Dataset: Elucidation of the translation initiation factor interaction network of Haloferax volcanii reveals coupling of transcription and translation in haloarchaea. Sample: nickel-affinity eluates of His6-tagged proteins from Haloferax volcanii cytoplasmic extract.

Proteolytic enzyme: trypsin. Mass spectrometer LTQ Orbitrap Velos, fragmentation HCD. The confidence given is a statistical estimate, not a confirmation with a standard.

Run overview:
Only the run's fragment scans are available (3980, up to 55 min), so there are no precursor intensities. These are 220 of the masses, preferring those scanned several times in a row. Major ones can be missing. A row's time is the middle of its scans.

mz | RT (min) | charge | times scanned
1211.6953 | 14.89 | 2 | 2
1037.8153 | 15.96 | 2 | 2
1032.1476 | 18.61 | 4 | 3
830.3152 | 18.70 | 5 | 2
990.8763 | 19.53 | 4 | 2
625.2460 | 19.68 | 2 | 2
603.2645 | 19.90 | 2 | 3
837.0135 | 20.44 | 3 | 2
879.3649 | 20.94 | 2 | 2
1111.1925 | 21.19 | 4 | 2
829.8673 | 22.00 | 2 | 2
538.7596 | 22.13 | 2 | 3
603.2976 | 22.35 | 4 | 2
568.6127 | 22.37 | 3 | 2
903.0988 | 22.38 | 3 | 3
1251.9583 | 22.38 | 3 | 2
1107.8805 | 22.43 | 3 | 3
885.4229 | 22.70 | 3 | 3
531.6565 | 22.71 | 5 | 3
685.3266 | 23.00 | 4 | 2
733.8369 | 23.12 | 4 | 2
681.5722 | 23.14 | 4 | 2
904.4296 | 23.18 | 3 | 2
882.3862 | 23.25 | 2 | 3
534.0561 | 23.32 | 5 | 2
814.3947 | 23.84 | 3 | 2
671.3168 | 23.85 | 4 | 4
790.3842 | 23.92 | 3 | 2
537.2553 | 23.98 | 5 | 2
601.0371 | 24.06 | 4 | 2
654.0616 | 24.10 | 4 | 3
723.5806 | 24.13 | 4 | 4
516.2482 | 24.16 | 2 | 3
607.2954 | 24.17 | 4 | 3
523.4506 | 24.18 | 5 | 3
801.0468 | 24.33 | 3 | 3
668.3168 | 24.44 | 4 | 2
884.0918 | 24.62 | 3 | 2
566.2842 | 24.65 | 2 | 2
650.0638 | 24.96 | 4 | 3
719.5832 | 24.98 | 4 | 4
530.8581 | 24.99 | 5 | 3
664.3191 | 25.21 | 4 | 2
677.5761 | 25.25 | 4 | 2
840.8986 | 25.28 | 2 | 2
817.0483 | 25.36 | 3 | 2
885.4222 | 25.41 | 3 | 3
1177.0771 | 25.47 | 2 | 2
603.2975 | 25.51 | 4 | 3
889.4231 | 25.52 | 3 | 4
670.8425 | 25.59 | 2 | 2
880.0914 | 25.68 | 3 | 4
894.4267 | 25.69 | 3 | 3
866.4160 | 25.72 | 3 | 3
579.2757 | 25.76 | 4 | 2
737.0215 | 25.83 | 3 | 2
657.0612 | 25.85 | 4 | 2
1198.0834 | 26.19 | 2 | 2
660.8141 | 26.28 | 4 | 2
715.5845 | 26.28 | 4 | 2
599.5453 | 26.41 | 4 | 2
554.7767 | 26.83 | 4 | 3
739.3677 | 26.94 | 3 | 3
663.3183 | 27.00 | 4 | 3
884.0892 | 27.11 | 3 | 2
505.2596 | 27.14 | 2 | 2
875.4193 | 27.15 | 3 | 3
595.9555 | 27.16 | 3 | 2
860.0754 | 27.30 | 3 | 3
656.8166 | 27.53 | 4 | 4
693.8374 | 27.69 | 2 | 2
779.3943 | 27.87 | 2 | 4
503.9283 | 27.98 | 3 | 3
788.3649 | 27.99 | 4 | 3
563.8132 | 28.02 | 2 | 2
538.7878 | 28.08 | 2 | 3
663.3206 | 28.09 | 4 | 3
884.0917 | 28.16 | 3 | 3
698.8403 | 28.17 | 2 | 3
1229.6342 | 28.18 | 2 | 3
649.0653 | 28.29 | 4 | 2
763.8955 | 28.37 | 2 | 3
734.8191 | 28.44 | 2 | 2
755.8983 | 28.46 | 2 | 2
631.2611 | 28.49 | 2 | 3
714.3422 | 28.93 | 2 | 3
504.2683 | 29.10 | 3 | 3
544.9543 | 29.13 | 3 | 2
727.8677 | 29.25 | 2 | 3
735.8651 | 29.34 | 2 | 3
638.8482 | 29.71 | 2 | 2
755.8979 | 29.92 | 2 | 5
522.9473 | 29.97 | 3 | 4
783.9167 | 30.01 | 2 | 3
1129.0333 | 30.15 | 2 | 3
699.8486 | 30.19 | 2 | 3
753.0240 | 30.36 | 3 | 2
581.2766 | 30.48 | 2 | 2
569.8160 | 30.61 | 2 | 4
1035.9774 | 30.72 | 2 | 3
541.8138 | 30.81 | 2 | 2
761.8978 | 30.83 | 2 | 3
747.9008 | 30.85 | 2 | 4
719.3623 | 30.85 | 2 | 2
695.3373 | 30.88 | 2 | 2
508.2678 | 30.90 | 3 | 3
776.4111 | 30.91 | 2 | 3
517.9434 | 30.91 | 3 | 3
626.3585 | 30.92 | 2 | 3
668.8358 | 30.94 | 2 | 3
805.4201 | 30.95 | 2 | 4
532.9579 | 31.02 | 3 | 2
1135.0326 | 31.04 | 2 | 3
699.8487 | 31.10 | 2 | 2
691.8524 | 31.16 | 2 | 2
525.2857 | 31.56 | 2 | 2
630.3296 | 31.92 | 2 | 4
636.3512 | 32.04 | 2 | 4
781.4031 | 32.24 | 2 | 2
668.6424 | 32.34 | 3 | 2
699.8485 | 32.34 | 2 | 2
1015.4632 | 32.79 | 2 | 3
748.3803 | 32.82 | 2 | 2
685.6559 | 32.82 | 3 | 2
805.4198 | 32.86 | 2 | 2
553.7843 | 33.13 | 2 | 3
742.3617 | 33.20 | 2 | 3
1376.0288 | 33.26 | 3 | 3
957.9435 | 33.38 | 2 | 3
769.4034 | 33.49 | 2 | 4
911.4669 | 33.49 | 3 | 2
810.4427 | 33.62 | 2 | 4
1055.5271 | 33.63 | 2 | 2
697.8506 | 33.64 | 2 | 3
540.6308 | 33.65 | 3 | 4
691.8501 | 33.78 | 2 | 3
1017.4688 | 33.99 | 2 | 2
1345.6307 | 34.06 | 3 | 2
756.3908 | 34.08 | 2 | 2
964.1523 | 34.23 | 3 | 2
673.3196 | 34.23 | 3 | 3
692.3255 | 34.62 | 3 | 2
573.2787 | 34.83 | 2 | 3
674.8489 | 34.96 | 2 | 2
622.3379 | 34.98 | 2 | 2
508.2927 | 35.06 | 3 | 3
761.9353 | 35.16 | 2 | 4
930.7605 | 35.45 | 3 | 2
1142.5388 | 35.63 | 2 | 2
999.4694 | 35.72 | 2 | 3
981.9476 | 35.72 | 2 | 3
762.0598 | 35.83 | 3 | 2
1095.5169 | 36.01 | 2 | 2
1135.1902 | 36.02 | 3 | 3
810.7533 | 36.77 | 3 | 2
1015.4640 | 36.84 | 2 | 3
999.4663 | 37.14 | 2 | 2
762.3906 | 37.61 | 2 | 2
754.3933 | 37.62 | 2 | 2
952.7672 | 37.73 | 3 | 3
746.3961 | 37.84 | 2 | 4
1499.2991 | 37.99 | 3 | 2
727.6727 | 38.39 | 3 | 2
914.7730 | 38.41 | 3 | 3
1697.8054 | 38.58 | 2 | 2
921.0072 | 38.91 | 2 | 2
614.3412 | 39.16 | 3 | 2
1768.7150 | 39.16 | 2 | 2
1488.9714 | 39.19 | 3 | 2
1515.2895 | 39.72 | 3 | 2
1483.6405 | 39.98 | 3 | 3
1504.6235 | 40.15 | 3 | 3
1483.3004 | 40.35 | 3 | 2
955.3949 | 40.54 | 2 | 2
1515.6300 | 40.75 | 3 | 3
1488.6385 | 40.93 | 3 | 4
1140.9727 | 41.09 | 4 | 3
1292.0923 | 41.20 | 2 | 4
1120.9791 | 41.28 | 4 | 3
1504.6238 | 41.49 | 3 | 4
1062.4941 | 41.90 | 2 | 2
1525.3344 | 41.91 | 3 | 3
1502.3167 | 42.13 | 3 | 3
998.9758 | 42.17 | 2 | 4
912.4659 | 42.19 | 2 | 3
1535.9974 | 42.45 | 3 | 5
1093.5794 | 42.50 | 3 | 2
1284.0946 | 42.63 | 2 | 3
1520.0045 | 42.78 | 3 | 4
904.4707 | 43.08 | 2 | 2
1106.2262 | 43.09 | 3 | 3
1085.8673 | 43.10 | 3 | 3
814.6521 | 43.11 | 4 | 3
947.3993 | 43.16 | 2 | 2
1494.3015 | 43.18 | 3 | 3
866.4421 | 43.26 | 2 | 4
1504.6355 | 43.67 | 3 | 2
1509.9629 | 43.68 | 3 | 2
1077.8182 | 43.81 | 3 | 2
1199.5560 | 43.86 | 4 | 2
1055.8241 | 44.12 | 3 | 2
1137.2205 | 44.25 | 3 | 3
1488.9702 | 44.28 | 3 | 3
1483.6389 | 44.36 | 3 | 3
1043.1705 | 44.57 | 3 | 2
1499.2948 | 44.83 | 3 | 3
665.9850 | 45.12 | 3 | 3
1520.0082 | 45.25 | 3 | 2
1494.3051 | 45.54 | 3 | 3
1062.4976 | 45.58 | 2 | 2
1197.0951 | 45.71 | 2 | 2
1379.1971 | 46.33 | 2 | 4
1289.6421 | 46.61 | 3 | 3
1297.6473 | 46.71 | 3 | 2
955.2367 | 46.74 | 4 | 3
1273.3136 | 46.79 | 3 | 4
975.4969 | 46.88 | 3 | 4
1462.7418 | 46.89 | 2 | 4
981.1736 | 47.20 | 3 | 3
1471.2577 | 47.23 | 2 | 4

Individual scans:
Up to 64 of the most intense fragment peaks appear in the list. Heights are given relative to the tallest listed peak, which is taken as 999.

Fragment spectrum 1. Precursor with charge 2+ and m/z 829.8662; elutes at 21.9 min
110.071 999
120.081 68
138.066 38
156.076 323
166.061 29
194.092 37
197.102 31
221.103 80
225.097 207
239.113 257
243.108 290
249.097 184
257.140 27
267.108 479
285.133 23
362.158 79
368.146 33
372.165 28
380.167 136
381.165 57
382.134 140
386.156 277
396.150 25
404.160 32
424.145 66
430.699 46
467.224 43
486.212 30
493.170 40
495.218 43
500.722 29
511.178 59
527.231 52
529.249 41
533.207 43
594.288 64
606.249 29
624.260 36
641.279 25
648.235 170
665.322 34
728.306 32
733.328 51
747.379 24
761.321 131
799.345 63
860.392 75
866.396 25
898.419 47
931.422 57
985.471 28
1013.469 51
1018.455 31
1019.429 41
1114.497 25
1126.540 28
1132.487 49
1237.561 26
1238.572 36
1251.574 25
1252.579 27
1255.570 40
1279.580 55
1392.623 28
Identified fragments: 110.071 -> imm. H, 120.081 -> imm. F, 138.066 -> y1-H2O+, 156.076 -> y1+, 225.097 -> y2-H2O+, 239.113 -> a2+, 243.108 -> y2+, 249.097 -> b2-H2O+, 257.140 -> int. FH-CO, 267.108 -> b2+, 285.133 -> int. FH, 362.158 -> y3-H2O+, 372.165 -> int. FHS, 380.167 -> y3+, 382.134 -> int. HED, 386.156 -> b3-H2O+, 396.150 -> int. EHE, 404.160 -> b3+, 430.699 -> b7++, 495.218 -> int. HEDI, 500.722 -> b9-H2O++, 511.178 -> int. EHED, 527.231 -> y4+, 533.207 -> b4+, 624.260 -> y5-NH3+, 641.279 -> y5+, 648.235 -> b5+, 728.306 -> y6+, 733.328 -> a6+, 761.321 -> b6+, 799.345 -> y7+, 860.392 -> b7+, 898.419 -> y8+, 931.422 -> b8+, 1018.455 -> b9+, 1114.497 -> b10-H2O+, 1126.540 -> y10+, 1132.487 -> b10+, 1237.561 -> y11-H2O+, 1238.572 -> y11-H2O+ isotope, 1251.574 -> a11+, 1252.579 -> a11+ isotope, 1255.570 -> y11+, 1279.580 -> b11+, 1392.623 -> y12+
Proposed peptides:
* HEHEDIVASNFHSH | 99%

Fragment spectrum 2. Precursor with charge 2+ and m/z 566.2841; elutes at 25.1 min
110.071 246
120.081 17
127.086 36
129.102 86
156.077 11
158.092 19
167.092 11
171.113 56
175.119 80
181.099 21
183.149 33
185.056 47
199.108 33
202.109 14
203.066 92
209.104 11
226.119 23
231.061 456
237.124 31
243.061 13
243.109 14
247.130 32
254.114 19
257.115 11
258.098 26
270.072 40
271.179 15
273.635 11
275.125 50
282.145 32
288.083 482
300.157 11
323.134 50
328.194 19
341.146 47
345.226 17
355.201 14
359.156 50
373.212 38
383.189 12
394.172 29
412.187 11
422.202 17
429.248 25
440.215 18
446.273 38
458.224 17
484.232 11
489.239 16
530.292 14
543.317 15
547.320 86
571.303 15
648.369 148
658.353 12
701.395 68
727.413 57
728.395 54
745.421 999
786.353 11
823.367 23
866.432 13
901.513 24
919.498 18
Identified fragments: 158.092 -> y1-NH3+, 171.113 -> int. GI, 175.119 -> y1+, 181.099 -> int. PT-H2O, 199.108 -> int. PT, 203.066 -> a2+, 231.061 -> b2+, 270.072 -> b3-H2O+, 271.179 -> y2-NH3+, 282.145 -> int. PTT-H2O, 288.083 -> b3+, 300.157 -> int. PTT, 328.194 -> y3-NH3+, 345.226 -> y3+, 373.212 -> y7++, 429.248 -> y4-NH3+, 446.273 -> y4+, 458.224 -> int. PTTTG, 530.292 -> y5-NH3+, 547.320 -> y5+, 648.369 -> y6+, 727.413 -> y7-H2O+, 728.395 -> y7-NH3+, 745.421 -> y7+, 901.513 -> y9+
Proposed peptides:
* DDGVPTTTGIR | 99%

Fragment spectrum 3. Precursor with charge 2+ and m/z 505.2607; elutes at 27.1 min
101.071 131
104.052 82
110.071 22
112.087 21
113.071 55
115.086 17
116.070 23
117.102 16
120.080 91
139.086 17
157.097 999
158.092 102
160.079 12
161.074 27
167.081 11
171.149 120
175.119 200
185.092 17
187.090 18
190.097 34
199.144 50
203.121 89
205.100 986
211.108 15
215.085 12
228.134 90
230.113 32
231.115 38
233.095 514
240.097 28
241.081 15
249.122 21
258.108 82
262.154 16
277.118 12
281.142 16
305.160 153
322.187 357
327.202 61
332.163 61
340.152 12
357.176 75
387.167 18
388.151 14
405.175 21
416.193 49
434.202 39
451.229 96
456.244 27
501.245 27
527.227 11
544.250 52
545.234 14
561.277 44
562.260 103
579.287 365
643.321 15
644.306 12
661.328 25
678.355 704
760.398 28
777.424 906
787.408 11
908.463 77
Identified fragments: 101.071 -> imm. Q, 104.052 -> imm. M, 112.087 -> imm. R-NH3, 120.080 -> imm. F, 158.092 -> y1-NH3+, 171.149 -> int. VV-CO, 175.119 -> y1+, 199.144 -> int. VV, 203.121 -> int. MV-CO, 205.100 -> a2+, 215.085 -> b2-H2O+, 228.134 -> int. VQ, 230.113 -> int. QE-CO, 231.115 -> int. MV, 233.095 -> b2+, 240.097 -> int. QE-H2O, 249.122 -> int. EF-CO, 258.108 -> int. QE, 277.118 -> int. EF, 281.142 -> y4-H2O++, 305.160 -> y2-NH3+, 322.187 -> y2+, 327.202 -> int. VVQ, 332.163 -> b3+, 357.176 -> int. VQE, 387.167 -> int. QEF-H2O, 405.175 -> int. QEF, 434.202 -> y3-NH3+, 451.229 -> y3+, 456.244 -> int. VVQE, 561.277 -> y4-H2O+, 562.260 -> y4-NH3+, 579.287 -> y4+, 661.328 -> y5-NH3+, 678.355 -> y5+, 760.398 -> y6-NH3+, 777.424 -> y6+, 908.463 -> y7+
Proposed peptides:
* TMVVQEFR | 99%

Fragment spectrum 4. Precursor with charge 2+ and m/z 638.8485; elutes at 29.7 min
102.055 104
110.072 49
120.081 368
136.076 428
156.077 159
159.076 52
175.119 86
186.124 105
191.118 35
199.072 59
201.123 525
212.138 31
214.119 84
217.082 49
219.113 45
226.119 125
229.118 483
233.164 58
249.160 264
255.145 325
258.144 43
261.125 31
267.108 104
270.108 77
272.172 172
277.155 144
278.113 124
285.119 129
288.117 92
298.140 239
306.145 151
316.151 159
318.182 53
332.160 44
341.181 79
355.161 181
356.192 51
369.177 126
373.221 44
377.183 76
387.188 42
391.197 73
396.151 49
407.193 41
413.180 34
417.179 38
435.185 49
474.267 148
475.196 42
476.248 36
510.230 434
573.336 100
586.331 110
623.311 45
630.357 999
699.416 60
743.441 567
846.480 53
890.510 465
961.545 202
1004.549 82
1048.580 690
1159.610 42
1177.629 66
Identified fragments: 102.055 -> imm. E, 120.081 -> imm. F, 159.076 -> int. SA, 175.119 -> y1+, 191.118 -> int. AF-CO, 199.072 -> int. ES-H2O, 201.123 -> a2+, 217.082 -> int. ES, 219.113 -> int. AF, 229.118 -> b2+, 255.145 -> y2-NH3+, 258.144 -> int. GVT, 270.108 -> int. ESA-H2O, 272.172 -> y2+, 288.117 -> int. ESA, 298.140 -> b3-H2O+, 306.145 -> int. SAF, 316.151 -> b3+, 318.182 -> int. FIG, 356.192 -> y3-NH3+, 369.177 -> b4-H2O+, 373.221 -> y3+, 387.188 -> b4+, 435.185 -> int. ESAF, 474.267 -> y4+, 573.336 -> y5+, 630.357 -> y6+, 743.441 -> y7+, 890.510 -> y8+, 961.545 -> y9+, 1048.580 -> y10+, 1159.610 -> y11-H2O+, 1177.629 -> y11+
Proposed peptides:
* VESAFIGVTTPR | 99%

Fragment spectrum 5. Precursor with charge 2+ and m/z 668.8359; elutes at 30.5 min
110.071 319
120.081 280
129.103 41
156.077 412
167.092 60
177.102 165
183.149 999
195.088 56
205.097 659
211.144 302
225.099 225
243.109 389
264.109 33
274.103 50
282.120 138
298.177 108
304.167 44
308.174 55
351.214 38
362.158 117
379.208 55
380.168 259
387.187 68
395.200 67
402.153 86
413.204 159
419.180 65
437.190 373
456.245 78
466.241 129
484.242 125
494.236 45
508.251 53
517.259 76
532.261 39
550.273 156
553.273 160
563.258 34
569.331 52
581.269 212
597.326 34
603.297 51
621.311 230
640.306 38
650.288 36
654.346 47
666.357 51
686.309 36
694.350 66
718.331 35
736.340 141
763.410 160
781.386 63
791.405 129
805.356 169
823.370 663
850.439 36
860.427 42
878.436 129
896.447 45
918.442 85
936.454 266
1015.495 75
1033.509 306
Identified fragments: 110.071 -> imm. H, 120.081 -> imm. F, 156.077 -> y1+, 167.092 -> int. GH-CO, 177.102 -> a2+, 183.149 -> int. PL-CO, 195.088 -> int. GH, 205.097 -> b2+, 211.144 -> int. PL, 225.099 -> y2-H2O+, 243.109 -> y2+, 264.109 -> int. GHS-H2O, 274.103 -> int. SDA, 282.120 -> int. GHS, 298.177 -> int. PLS, 304.167 -> b3+, 308.174 -> int. LGH, 362.158 -> y3-H2O+, 379.208 -> int. ALGH, 380.168 -> y3+, 387.187 -> int. LSDA, 413.204 -> int. PLSD, 419.180 -> y4-H2O+, 437.190 -> y4+, 484.242 -> int. PLSDA, 508.251 -> y10-H2O++, 517.259 -> y10++, 532.261 -> y5-H2O+, 550.273 -> y5+, 597.326 -> int. PLSDAL, 603.297 -> y6-H2O+, 621.311 -> y6+, 718.331 -> y7-H2O+, 736.340 -> y7+, 805.356 -> y8-H2O+, 823.370 -> y8+, 918.442 -> y9-H2O+, 936.454 -> y9+, 1015.495 -> y10-H2O+, 1033.509 -> y10+
Proposed peptides:
* FGVPLSDALGHSH | 99%

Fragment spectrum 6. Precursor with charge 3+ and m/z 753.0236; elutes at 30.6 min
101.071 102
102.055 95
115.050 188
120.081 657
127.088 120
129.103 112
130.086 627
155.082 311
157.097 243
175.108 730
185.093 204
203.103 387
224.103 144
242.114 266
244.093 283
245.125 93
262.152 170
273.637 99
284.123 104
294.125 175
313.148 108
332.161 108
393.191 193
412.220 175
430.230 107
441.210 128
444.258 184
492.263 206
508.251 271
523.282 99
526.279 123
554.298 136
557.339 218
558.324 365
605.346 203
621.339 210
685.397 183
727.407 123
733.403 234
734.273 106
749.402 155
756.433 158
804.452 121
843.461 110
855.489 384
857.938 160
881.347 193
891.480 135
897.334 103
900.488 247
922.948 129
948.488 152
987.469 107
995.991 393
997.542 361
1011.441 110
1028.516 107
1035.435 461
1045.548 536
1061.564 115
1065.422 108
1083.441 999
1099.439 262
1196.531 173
Identified fragments: 101.071 -> imm. Q, 102.055 -> imm. E, 120.081 -> imm. F, 175.108 -> a2+, 185.093 -> b2-H2O+, 203.103 -> b2+, 224.103 -> int. PGS-H2O, 242.114 -> int. PGS, 245.125 -> y2-NH3+, 262.152 -> y2+, 332.161 -> b3-H2O+, 393.191 -> y3+, 441.210 -> int. PGSAQ, 492.263 -> y4+, 523.282 -> y10++, 554.298 -> int. PGSAQI, 605.346 -> y5+, 733.403 -> y6+, 804.452 -> y7+, 891.480 -> y8+, 948.488 -> y9+, 1028.516 -> y10-NH3+, 1035.435 -> b9-CH4SO+, 1045.548 -> y10+, 1099.439 -> b9+
Proposed peptides:
* TTFESM[Oxidation]RDDLPGSAQIVMSR | 99%

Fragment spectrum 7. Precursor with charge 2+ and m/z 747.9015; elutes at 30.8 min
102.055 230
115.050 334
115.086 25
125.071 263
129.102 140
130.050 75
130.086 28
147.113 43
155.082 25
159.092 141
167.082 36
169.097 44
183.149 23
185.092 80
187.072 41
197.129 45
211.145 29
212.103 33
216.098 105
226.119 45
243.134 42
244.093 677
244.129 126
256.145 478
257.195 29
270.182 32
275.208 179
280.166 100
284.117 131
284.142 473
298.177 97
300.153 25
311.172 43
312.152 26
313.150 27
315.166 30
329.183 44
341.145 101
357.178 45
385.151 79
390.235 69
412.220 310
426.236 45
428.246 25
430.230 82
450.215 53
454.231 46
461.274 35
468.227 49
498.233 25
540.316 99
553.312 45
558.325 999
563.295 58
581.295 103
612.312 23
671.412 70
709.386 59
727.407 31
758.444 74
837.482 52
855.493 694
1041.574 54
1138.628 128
Identified fragments: 102.055 -> a1+, 115.050 -> int. GG, 129.102 -> y1-H2O+, 130.086 -> y1-NH3+, 147.113 -> y1+, 159.092 -> imm. W, 167.082 -> int. PS-H2O, 169.097 -> int. PA, 183.149 -> int. LP-CO, 185.092 -> int. PS, 187.072 -> b2+, 211.145 -> int. LP, 216.098 -> a3+, 244.093 -> b3+, 244.129 -> int. DK, 256.145 -> int. PW-CO, 275.208 -> y2+, 280.166 -> int. PSI-H2O, 284.142 -> int. PW, 298.177 -> int. PSI, 315.166 -> int. ADK, 329.183 -> a4+, 357.178 -> b4+, 390.235 -> y3+, 412.220 -> int. PADK, 426.236 -> a5+, 428.246 -> y8++, 454.231 -> b5+, 461.274 -> y4+, 468.227 -> int. PWPS, 540.316 -> y5-H2O+, 558.325 -> y5+, 581.295 -> int. PSIPAD, 671.412 -> y6+, 758.444 -> y7+, 837.482 -> y8-H2O+, 855.493 -> y8+, 1041.574 -> y9+, 1138.628 -> y10+
Proposed peptides:
* EGGLPWPSIPADKK | 75%

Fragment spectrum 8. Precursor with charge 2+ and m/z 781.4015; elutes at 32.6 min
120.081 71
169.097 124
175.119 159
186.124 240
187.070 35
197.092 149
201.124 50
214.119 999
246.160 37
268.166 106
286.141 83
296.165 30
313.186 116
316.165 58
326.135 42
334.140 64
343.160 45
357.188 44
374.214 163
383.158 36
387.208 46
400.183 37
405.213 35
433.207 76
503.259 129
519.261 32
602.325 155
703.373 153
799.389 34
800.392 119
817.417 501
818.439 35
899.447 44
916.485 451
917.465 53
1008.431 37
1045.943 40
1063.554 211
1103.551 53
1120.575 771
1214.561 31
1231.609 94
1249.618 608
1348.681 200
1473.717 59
Identified fragments: 120.081 -> imm. F, 175.119 -> y1+, 186.124 -> a2+, 187.070 -> int. EG, 197.092 -> b2-NH3+, 201.124 -> int. TV, 214.119 -> b2+, 286.141 -> int. VEG, 313.186 -> b3+, 334.140 -> int. EGF, 343.160 -> int. NVE, 357.188 -> y3-NH3+, 374.214 -> y3+, 400.183 -> int. NVEG, 433.207 -> int. VEGF, 503.259 -> y4+, 602.325 -> y5+, 703.373 -> y6+, 800.392 -> y7-NH3+, 817.417 -> y7+, 916.485 -> y8+, 1063.554 -> y9+, 1103.551 -> y10-NH3+, 1120.575 -> y10+, 1231.609 -> y11-H2O+, 1249.618 -> y11+, 1348.681 -> y12+
Proposed peptides:
* VNVEGFVNTVEQAR | 99%

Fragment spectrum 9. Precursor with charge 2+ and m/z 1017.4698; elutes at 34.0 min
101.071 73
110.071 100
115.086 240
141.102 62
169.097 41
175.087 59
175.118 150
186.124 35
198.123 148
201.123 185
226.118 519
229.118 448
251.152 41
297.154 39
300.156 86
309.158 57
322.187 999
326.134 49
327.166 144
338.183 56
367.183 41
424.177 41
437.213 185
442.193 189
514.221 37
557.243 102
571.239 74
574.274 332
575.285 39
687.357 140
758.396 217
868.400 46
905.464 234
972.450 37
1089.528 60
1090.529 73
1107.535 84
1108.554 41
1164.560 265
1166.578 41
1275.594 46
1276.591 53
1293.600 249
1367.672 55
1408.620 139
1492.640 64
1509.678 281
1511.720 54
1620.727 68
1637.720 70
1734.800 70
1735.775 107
Identified fragments: 101.071 -> imm. Q, 110.071 -> imm. H, 141.102 -> int. AP-CO, 169.097 -> int. AP, 175.118 -> y1+, 198.123 -> int. PQ-CO, 201.123 -> a2+, 226.118 -> int. PQ, 229.118 -> b2+, 251.152 -> int. LH, 297.154 -> int. APQ, 300.156 -> b3+, 309.158 -> int. PQT-H2O, 322.187 -> y2+, 327.166 -> int. PQT, 437.213 -> y3+, 442.193 -> int. PQTD, 557.243 -> y4-NH3+, 571.239 -> int. PQTDE, 574.274 -> y4+, 687.357 -> y5+, 758.396 -> y6+, 905.464 -> y7+, 1089.528 -> y8-H2O+, 1090.529 -> y8-H2O+ isotope, 1107.535 -> y8+, 1164.560 -> y9+, 1275.594 -> y10-H2O+, 1276.591 -> y10-H2O+ isotope, 1293.600 -> y10+, 1408.620 -> y11+, 1492.640 -> y12-NH3+, 1509.678 -> y12+, 1637.720 -> y13+, 1734.800 -> y14+
Proposed peptides:
* VEAPQTDEGW[Oxidation]FALHDFR | 90%

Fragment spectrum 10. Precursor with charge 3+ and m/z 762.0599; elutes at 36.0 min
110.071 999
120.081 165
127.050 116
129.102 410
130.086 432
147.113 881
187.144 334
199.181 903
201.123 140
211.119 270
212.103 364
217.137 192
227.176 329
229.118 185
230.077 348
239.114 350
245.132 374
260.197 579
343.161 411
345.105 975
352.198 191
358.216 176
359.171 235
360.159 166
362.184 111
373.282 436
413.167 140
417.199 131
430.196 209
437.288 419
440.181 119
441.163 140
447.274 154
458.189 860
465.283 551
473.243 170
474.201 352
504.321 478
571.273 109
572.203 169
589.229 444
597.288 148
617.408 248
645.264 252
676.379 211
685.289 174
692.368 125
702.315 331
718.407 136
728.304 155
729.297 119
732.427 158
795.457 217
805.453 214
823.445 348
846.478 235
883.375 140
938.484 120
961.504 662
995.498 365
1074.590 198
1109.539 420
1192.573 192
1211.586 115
Identified fragments: 110.071 -> imm. H, 120.081 -> imm. F, 129.102 -> y1-H2O+, 130.086 -> y1-NH3+, 147.113 -> y1+, 187.144 -> y3++, 199.181 -> a2+, 201.123 -> int. LD-CO, 211.119 -> int. TH-CO, 212.103 -> int. PN, 217.137 -> int. IM-CO, 227.176 -> b2+, 229.118 -> int. LD, 230.077 -> int. DN, 239.114 -> int. TH, 245.132 -> int. IM, 260.197 -> y2+, 343.161 -> int. LDN, 345.105 -> int. DND, 352.198 -> int. ITH, 358.216 -> int. IML, 359.171 -> int. PNF, 360.159 -> int. DIM, 373.282 -> y3+, 437.288 -> a4+, 447.274 -> b4-H2O+, 458.189 -> int. LDND, 465.283 -> b4+, 473.243 -> int. DIML, 474.201 -> int. PNFN[Deamidated], 504.321 -> y4+, 597.288 -> b11-NH3++, 617.408 -> y5+, 645.264 -> int. PNFN[Deamidated]GN, 676.379 -> b6+, 732.427 -> y6+, 795.457 -> a7+, 823.445 -> b7+, 846.478 -> y7+, 938.484 -> b8+, 961.504 -> y8+, 995.498 -> b9+, 1074.590 -> y9+, 1109.539 -> b10+, 1192.573 -> b11-H2O+
Proposed peptides:
* IITHPNFN[Deamidated]GNTLDNDIMLIK | 98%

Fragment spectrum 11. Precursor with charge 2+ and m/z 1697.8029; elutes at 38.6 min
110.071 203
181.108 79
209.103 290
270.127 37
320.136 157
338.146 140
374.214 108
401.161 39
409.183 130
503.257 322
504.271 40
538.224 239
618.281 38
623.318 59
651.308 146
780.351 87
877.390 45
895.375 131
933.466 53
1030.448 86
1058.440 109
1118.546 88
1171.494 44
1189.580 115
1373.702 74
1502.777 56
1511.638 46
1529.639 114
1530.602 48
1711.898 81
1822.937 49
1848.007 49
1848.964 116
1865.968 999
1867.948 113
Identified fragments: 110.071 -> imm. H, 181.108 -> a2+, 209.103 -> b2+, 320.136 -> b3-H2O+, 338.146 -> b3+, 374.214 -> y3+, 409.183 -> b4+, 503.257 -> y4+, 538.224 -> b5+, 618.281 -> y5+, 623.318 -> a6+, 651.308 -> b6+, 780.351 -> b7+, 895.375 -> b8+, 933.466 -> y8+, 1030.448 -> a9+, 1058.440 -> b9+, 1118.546 -> y10+, 1189.580 -> y11+, 1373.702 -> y13+, 1511.638 -> b14-H2O+, 1529.639 -> b14+, 1711.898 -> y16+, 1865.968 -> y18+
Proposed peptides:
* HAEAELEDYLGDADPGPIQALANATTLDEAQR | 99%

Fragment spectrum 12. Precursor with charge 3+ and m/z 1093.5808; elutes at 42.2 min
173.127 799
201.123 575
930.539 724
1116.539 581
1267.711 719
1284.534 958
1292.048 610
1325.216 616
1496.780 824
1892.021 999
Identified fragments: 173.127 -> a2+, 201.123 -> b2+, 930.539 -> y10+, 1267.711 -> y13+, 1496.780 -> y16+
Proposed peptides:
* SLADAVSTALAEGTTPLALGGDHSIAIGSLVGSAR | 60%

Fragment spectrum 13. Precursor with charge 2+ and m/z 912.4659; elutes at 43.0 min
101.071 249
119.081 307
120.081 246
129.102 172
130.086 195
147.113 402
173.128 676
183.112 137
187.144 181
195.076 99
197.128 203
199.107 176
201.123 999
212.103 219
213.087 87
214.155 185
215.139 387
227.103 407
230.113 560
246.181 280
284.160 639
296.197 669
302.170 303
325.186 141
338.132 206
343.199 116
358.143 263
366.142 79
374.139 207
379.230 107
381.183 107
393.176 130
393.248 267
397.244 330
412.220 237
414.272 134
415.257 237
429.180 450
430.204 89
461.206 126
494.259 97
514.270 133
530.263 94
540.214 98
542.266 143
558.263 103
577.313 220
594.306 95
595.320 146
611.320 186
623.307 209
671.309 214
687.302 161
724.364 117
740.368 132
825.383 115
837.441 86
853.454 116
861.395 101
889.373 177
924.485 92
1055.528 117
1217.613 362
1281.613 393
Identified fragments: 101.071 -> imm. Q, 120.081 -> imm. F, 129.102 -> y1-H2O+, 130.086 -> y1-NH3+, 147.113 -> y1+, 173.128 -> a2+, 183.112 -> b2-H2O+, 201.123 -> b2+, 246.181 -> y2+, 284.160 -> int. SLT-H2O, 296.197 -> b3-H2O+, 302.170 -> int. SLT, 325.186 -> int. LTQ-H2O, 343.199 -> int. LTQ, 358.143 -> int. PEM, 393.248 -> y3+, 397.244 -> b4-H2O+, 415.257 -> b4+, 429.180 -> int. PEMA, 461.206 -> int. LEW[Dioxidation], 542.266 -> int. PEMAL, 611.320 -> y4+, 671.309 -> int. PEMALE, 740.368 -> y5+, 853.454 -> y6+, 924.485 -> y7+, 1055.528 -> y8+, 1281.613 -> y10+
Proposed peptides:
* LSLTQPEMALEW[Dioxidation]FVK | 90%

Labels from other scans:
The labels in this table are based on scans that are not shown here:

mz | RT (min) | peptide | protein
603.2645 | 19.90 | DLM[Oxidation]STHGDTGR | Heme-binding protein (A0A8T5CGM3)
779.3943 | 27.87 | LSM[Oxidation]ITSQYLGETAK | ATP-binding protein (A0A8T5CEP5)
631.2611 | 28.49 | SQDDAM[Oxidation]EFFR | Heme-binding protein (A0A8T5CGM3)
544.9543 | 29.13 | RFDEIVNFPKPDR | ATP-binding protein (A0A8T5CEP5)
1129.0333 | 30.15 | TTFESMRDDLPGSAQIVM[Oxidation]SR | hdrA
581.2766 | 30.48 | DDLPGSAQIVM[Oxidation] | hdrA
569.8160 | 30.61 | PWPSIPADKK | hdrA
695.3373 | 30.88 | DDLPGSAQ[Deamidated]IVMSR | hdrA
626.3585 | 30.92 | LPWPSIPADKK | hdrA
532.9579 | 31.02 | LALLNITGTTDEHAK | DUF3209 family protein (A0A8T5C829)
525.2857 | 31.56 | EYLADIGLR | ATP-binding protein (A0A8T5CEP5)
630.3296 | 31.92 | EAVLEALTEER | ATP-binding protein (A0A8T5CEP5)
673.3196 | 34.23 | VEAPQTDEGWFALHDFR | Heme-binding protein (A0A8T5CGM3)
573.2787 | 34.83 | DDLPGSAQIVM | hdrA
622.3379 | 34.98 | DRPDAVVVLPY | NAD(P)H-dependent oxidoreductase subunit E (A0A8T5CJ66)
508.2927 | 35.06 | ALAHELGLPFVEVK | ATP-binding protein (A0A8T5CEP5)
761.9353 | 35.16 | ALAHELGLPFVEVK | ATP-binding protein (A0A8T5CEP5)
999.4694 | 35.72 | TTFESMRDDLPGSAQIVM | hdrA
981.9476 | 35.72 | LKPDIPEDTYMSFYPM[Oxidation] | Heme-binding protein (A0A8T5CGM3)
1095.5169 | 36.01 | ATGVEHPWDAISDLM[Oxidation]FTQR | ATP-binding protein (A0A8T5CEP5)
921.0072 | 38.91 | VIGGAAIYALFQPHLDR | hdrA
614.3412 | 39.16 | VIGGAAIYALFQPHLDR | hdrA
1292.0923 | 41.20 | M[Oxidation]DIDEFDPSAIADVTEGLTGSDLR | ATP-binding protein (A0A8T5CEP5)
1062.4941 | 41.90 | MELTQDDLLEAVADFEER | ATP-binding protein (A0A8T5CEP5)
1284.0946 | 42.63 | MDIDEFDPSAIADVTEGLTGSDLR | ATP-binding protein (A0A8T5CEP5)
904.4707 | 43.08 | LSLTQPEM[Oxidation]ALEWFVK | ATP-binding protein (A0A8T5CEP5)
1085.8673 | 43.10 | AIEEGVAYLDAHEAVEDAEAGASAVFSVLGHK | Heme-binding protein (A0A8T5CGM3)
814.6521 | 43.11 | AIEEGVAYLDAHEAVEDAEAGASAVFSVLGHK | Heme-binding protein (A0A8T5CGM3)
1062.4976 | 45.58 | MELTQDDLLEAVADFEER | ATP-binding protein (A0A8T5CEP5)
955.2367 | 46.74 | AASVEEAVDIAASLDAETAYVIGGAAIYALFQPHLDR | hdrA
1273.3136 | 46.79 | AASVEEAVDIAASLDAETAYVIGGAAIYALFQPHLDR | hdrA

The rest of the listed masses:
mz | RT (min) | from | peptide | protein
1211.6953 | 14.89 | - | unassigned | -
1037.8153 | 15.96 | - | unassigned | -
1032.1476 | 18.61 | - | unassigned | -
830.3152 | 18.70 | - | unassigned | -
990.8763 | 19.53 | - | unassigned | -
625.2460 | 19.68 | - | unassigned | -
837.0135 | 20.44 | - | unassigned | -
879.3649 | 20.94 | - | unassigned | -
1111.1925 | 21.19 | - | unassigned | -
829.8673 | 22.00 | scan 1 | HEHEDIVASNFHSH | nikR
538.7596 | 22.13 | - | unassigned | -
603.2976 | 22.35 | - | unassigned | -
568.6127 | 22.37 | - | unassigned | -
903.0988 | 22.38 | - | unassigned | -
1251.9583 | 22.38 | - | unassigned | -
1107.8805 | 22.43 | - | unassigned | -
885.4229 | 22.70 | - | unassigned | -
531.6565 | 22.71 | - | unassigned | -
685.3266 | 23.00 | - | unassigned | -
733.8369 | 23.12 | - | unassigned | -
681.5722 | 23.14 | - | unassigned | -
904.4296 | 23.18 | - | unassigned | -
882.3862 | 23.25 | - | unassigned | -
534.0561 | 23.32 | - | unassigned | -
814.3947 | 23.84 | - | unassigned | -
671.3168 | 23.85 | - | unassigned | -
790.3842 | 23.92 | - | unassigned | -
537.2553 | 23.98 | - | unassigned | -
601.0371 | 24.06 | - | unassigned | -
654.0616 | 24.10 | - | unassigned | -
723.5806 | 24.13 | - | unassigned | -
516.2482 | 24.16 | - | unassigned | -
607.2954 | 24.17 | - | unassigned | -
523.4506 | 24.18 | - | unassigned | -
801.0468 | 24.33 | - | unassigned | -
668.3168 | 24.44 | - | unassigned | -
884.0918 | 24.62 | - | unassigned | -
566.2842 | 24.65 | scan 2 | DDGVPTTTGIR | Multicopper oxidase domain-containing protein (A0A558GBA0)
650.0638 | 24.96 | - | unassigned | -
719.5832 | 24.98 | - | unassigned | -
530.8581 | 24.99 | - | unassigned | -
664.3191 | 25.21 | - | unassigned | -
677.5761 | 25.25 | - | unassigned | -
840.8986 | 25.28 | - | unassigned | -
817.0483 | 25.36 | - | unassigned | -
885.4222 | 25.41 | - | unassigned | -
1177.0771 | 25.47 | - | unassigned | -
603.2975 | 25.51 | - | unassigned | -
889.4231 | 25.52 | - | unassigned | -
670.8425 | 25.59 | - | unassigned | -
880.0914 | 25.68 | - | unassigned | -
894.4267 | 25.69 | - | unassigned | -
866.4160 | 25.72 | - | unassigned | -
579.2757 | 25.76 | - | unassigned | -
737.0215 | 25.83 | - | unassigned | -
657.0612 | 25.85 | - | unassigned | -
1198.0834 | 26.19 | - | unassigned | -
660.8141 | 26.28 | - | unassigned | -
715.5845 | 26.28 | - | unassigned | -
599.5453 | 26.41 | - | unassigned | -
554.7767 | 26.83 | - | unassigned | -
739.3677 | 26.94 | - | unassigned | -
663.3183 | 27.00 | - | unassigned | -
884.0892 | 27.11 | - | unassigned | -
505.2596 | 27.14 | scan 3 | TMVVQEFR | HTR-like protein (A0A558GBG9)
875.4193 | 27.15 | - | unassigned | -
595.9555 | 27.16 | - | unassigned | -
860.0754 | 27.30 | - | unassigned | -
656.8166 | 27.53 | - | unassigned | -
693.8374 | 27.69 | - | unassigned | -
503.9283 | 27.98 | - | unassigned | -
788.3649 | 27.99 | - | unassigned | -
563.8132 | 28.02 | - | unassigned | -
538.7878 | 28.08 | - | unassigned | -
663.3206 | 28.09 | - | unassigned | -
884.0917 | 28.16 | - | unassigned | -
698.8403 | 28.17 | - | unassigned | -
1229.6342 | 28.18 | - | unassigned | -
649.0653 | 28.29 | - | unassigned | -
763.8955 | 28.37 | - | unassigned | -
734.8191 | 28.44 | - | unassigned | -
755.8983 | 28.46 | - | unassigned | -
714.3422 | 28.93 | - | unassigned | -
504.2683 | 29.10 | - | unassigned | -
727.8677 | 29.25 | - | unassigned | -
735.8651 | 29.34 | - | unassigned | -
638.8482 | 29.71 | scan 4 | VESAFIGVTTPR | NAD(P)H-dependent oxidoreductase subunit E (A0A8T5CJ66)
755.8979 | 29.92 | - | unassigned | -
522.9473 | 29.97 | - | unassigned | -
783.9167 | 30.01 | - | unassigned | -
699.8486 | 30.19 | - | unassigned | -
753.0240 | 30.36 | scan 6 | TTFESM[Oxidation]RDDLPGSAQIVMSR | hdrA
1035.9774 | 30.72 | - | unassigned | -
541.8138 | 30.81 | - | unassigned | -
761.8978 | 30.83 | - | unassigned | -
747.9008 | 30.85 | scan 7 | EGGLPWPSIPADKK (uncertain) | -
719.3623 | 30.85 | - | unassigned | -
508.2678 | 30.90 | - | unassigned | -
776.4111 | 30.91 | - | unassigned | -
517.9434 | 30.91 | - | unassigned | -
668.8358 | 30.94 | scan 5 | FGVPLSDALGHSH | Uncharacterized protein (A0A8T5C0N4)
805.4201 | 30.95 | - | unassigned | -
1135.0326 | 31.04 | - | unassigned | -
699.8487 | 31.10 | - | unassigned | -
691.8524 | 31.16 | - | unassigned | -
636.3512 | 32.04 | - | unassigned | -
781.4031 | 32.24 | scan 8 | VNVEGFVNTVEQAR | a variant or close relative of NAD-dependent epimerase/dehydratase family protein (A0A8T5C4A5)
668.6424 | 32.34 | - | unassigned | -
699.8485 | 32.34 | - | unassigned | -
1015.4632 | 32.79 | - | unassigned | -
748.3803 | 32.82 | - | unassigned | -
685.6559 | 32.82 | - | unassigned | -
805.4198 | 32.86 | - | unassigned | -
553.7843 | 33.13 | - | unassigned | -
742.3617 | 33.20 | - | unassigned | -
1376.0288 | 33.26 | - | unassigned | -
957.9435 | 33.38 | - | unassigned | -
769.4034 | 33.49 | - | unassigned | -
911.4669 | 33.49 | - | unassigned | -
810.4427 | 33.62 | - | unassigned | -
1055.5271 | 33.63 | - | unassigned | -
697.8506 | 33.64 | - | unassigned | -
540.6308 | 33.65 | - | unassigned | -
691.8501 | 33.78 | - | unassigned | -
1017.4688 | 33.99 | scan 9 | VEAPQTDEGW[Oxidation]FALHDFR | Heme-binding protein (A0A8T5CGM3)
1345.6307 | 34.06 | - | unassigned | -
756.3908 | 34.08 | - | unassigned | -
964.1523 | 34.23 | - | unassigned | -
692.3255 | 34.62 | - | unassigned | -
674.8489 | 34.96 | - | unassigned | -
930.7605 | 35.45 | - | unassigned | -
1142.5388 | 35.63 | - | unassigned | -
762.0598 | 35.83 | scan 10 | IITHPNFN[Deamidated]GNTLDNDIMLIK | Trypsin (P00761) of Sus scrofa, a contaminant
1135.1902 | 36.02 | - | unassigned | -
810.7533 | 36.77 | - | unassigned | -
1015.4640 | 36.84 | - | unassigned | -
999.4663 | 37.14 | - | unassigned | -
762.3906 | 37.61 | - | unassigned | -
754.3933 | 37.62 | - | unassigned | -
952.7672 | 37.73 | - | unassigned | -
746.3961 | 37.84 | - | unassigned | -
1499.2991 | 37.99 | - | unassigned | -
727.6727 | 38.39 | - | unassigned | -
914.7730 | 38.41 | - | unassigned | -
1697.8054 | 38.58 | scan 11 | HAEAELEDYLGDADPGPIQALANATTLDEAQR | DUF3209 family protein (A0A8T5C829)
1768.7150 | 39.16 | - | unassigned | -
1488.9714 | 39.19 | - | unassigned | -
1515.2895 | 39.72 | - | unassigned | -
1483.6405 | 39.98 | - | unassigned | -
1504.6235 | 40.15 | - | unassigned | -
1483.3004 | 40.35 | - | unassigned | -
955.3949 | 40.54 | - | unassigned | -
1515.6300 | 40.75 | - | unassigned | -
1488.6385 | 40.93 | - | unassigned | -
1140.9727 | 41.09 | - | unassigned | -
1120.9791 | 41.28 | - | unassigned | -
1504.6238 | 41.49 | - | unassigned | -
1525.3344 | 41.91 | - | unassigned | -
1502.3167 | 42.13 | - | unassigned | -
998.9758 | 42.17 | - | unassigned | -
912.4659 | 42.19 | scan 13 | LSLTQPEMALEW[Dioxidation]FVK | ATP-binding protein (A0A8T5CEP5)
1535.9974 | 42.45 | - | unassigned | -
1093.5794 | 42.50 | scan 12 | SLADAVSTALAEGTTPLALGGDHSIAIGSLVGSAR (uncertain) | rocF, if the peptide is right
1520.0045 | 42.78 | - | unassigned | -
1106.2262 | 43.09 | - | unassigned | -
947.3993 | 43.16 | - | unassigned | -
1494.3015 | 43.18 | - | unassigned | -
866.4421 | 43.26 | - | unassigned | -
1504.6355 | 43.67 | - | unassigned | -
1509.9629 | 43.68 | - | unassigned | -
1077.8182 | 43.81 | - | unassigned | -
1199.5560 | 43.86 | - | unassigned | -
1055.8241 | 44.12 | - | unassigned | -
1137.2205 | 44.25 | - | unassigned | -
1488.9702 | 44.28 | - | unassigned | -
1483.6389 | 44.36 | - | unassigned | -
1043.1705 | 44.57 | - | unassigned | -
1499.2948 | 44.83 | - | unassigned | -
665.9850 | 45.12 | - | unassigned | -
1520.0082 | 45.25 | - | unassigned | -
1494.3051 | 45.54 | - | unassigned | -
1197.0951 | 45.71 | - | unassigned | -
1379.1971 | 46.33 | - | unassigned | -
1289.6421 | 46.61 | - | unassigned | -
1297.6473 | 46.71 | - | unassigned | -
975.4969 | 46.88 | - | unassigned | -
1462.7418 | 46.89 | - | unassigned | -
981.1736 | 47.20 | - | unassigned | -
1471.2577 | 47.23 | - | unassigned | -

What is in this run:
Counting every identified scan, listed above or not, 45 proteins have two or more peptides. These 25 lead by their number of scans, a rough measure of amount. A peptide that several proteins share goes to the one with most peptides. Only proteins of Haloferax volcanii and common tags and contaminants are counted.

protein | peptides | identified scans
Dihydrofolate reductase HdrA (hdrA, P15093) | 42 | 252
ATP-binding protein (JK351_12610, A0A8T5CEP5) | 31 | 94
Heme-binding protein (JK351_12795, A0A8T5CGM3) | 33 | 85
Elongation factor 1-alpha (tuf, A0A6C0USX6) | 21 | 45
Deoxyhypusine synthase (JK351_15705, A0A8T5CR17) | 13 | 29
Aldo/keto reductase (JK351_04475, A0A8T5CLV1) | 15 | 26
DUF3209 family protein (GOC85_11635, A0A8T5C829) | 15 | 25
Arginase (rocF, D4GZ04) | 14 | 25
NAD(P)/FAD-dependent oxidoreductase (JK351_17155, A0A8T5C4U4) | 13 | 18
GTP-binding protein (JK351_06720, A0A8T5CPA8) | 11 | 16
NAD-dependent epimerase/dehydratase family protein (JK351_11940, A0A8T5C4A5) | 11 | 16
Amidohydrolase (JK351_01440, A0A8T5BVU9) | 11 | 14
NAD(P)H-dependent oxidoreductase subunit E (JK351_03005, A0A8T5CJ66) | 9 | 13
Putative nickel-responsive regulator (nikR, A0A558G1C1) | 6 | 12
Trypsin (P00761, Sus scrofa), a common contaminant | 5 | 10
Zinc-dependent alcohol dehydrogenase family protein (JK351_03085, A0A8T5CX06) | 7 | 9
Methylmalonyl Co-A mutase-associated GTPase MeaB (meaB, A0A558G8S4) | 8 | 8
Ornithine cyclodeaminase (JK351_03835, A0A8T5BWY1) | 7 | 8
Molybdenum cofactor biosynthesis protein (JK351_04385, A0A8T5CVB5) | 7 | 8
Multicopper oxidase domain-containing protein (FQA18_08570, A0A558GBA0) | 6 | 8
DNA starvation/stationary phase protection protein (FQA18_13125, A0A6C0UPM3) | 6 | 8
Uncharacterized protein (JK351_12400, A0A8T5CMQ5) | 6 | 7
Transcriptional regulator (FQA18_17945, A0A558FYM5) | 6 | 7
Putative nickel insertion protein (larC, A0A8T5C467) | 5 | 7
Lrp/AsnC family transcriptional regulator (JK351_17830, A0A8T5C575) | 5 | 7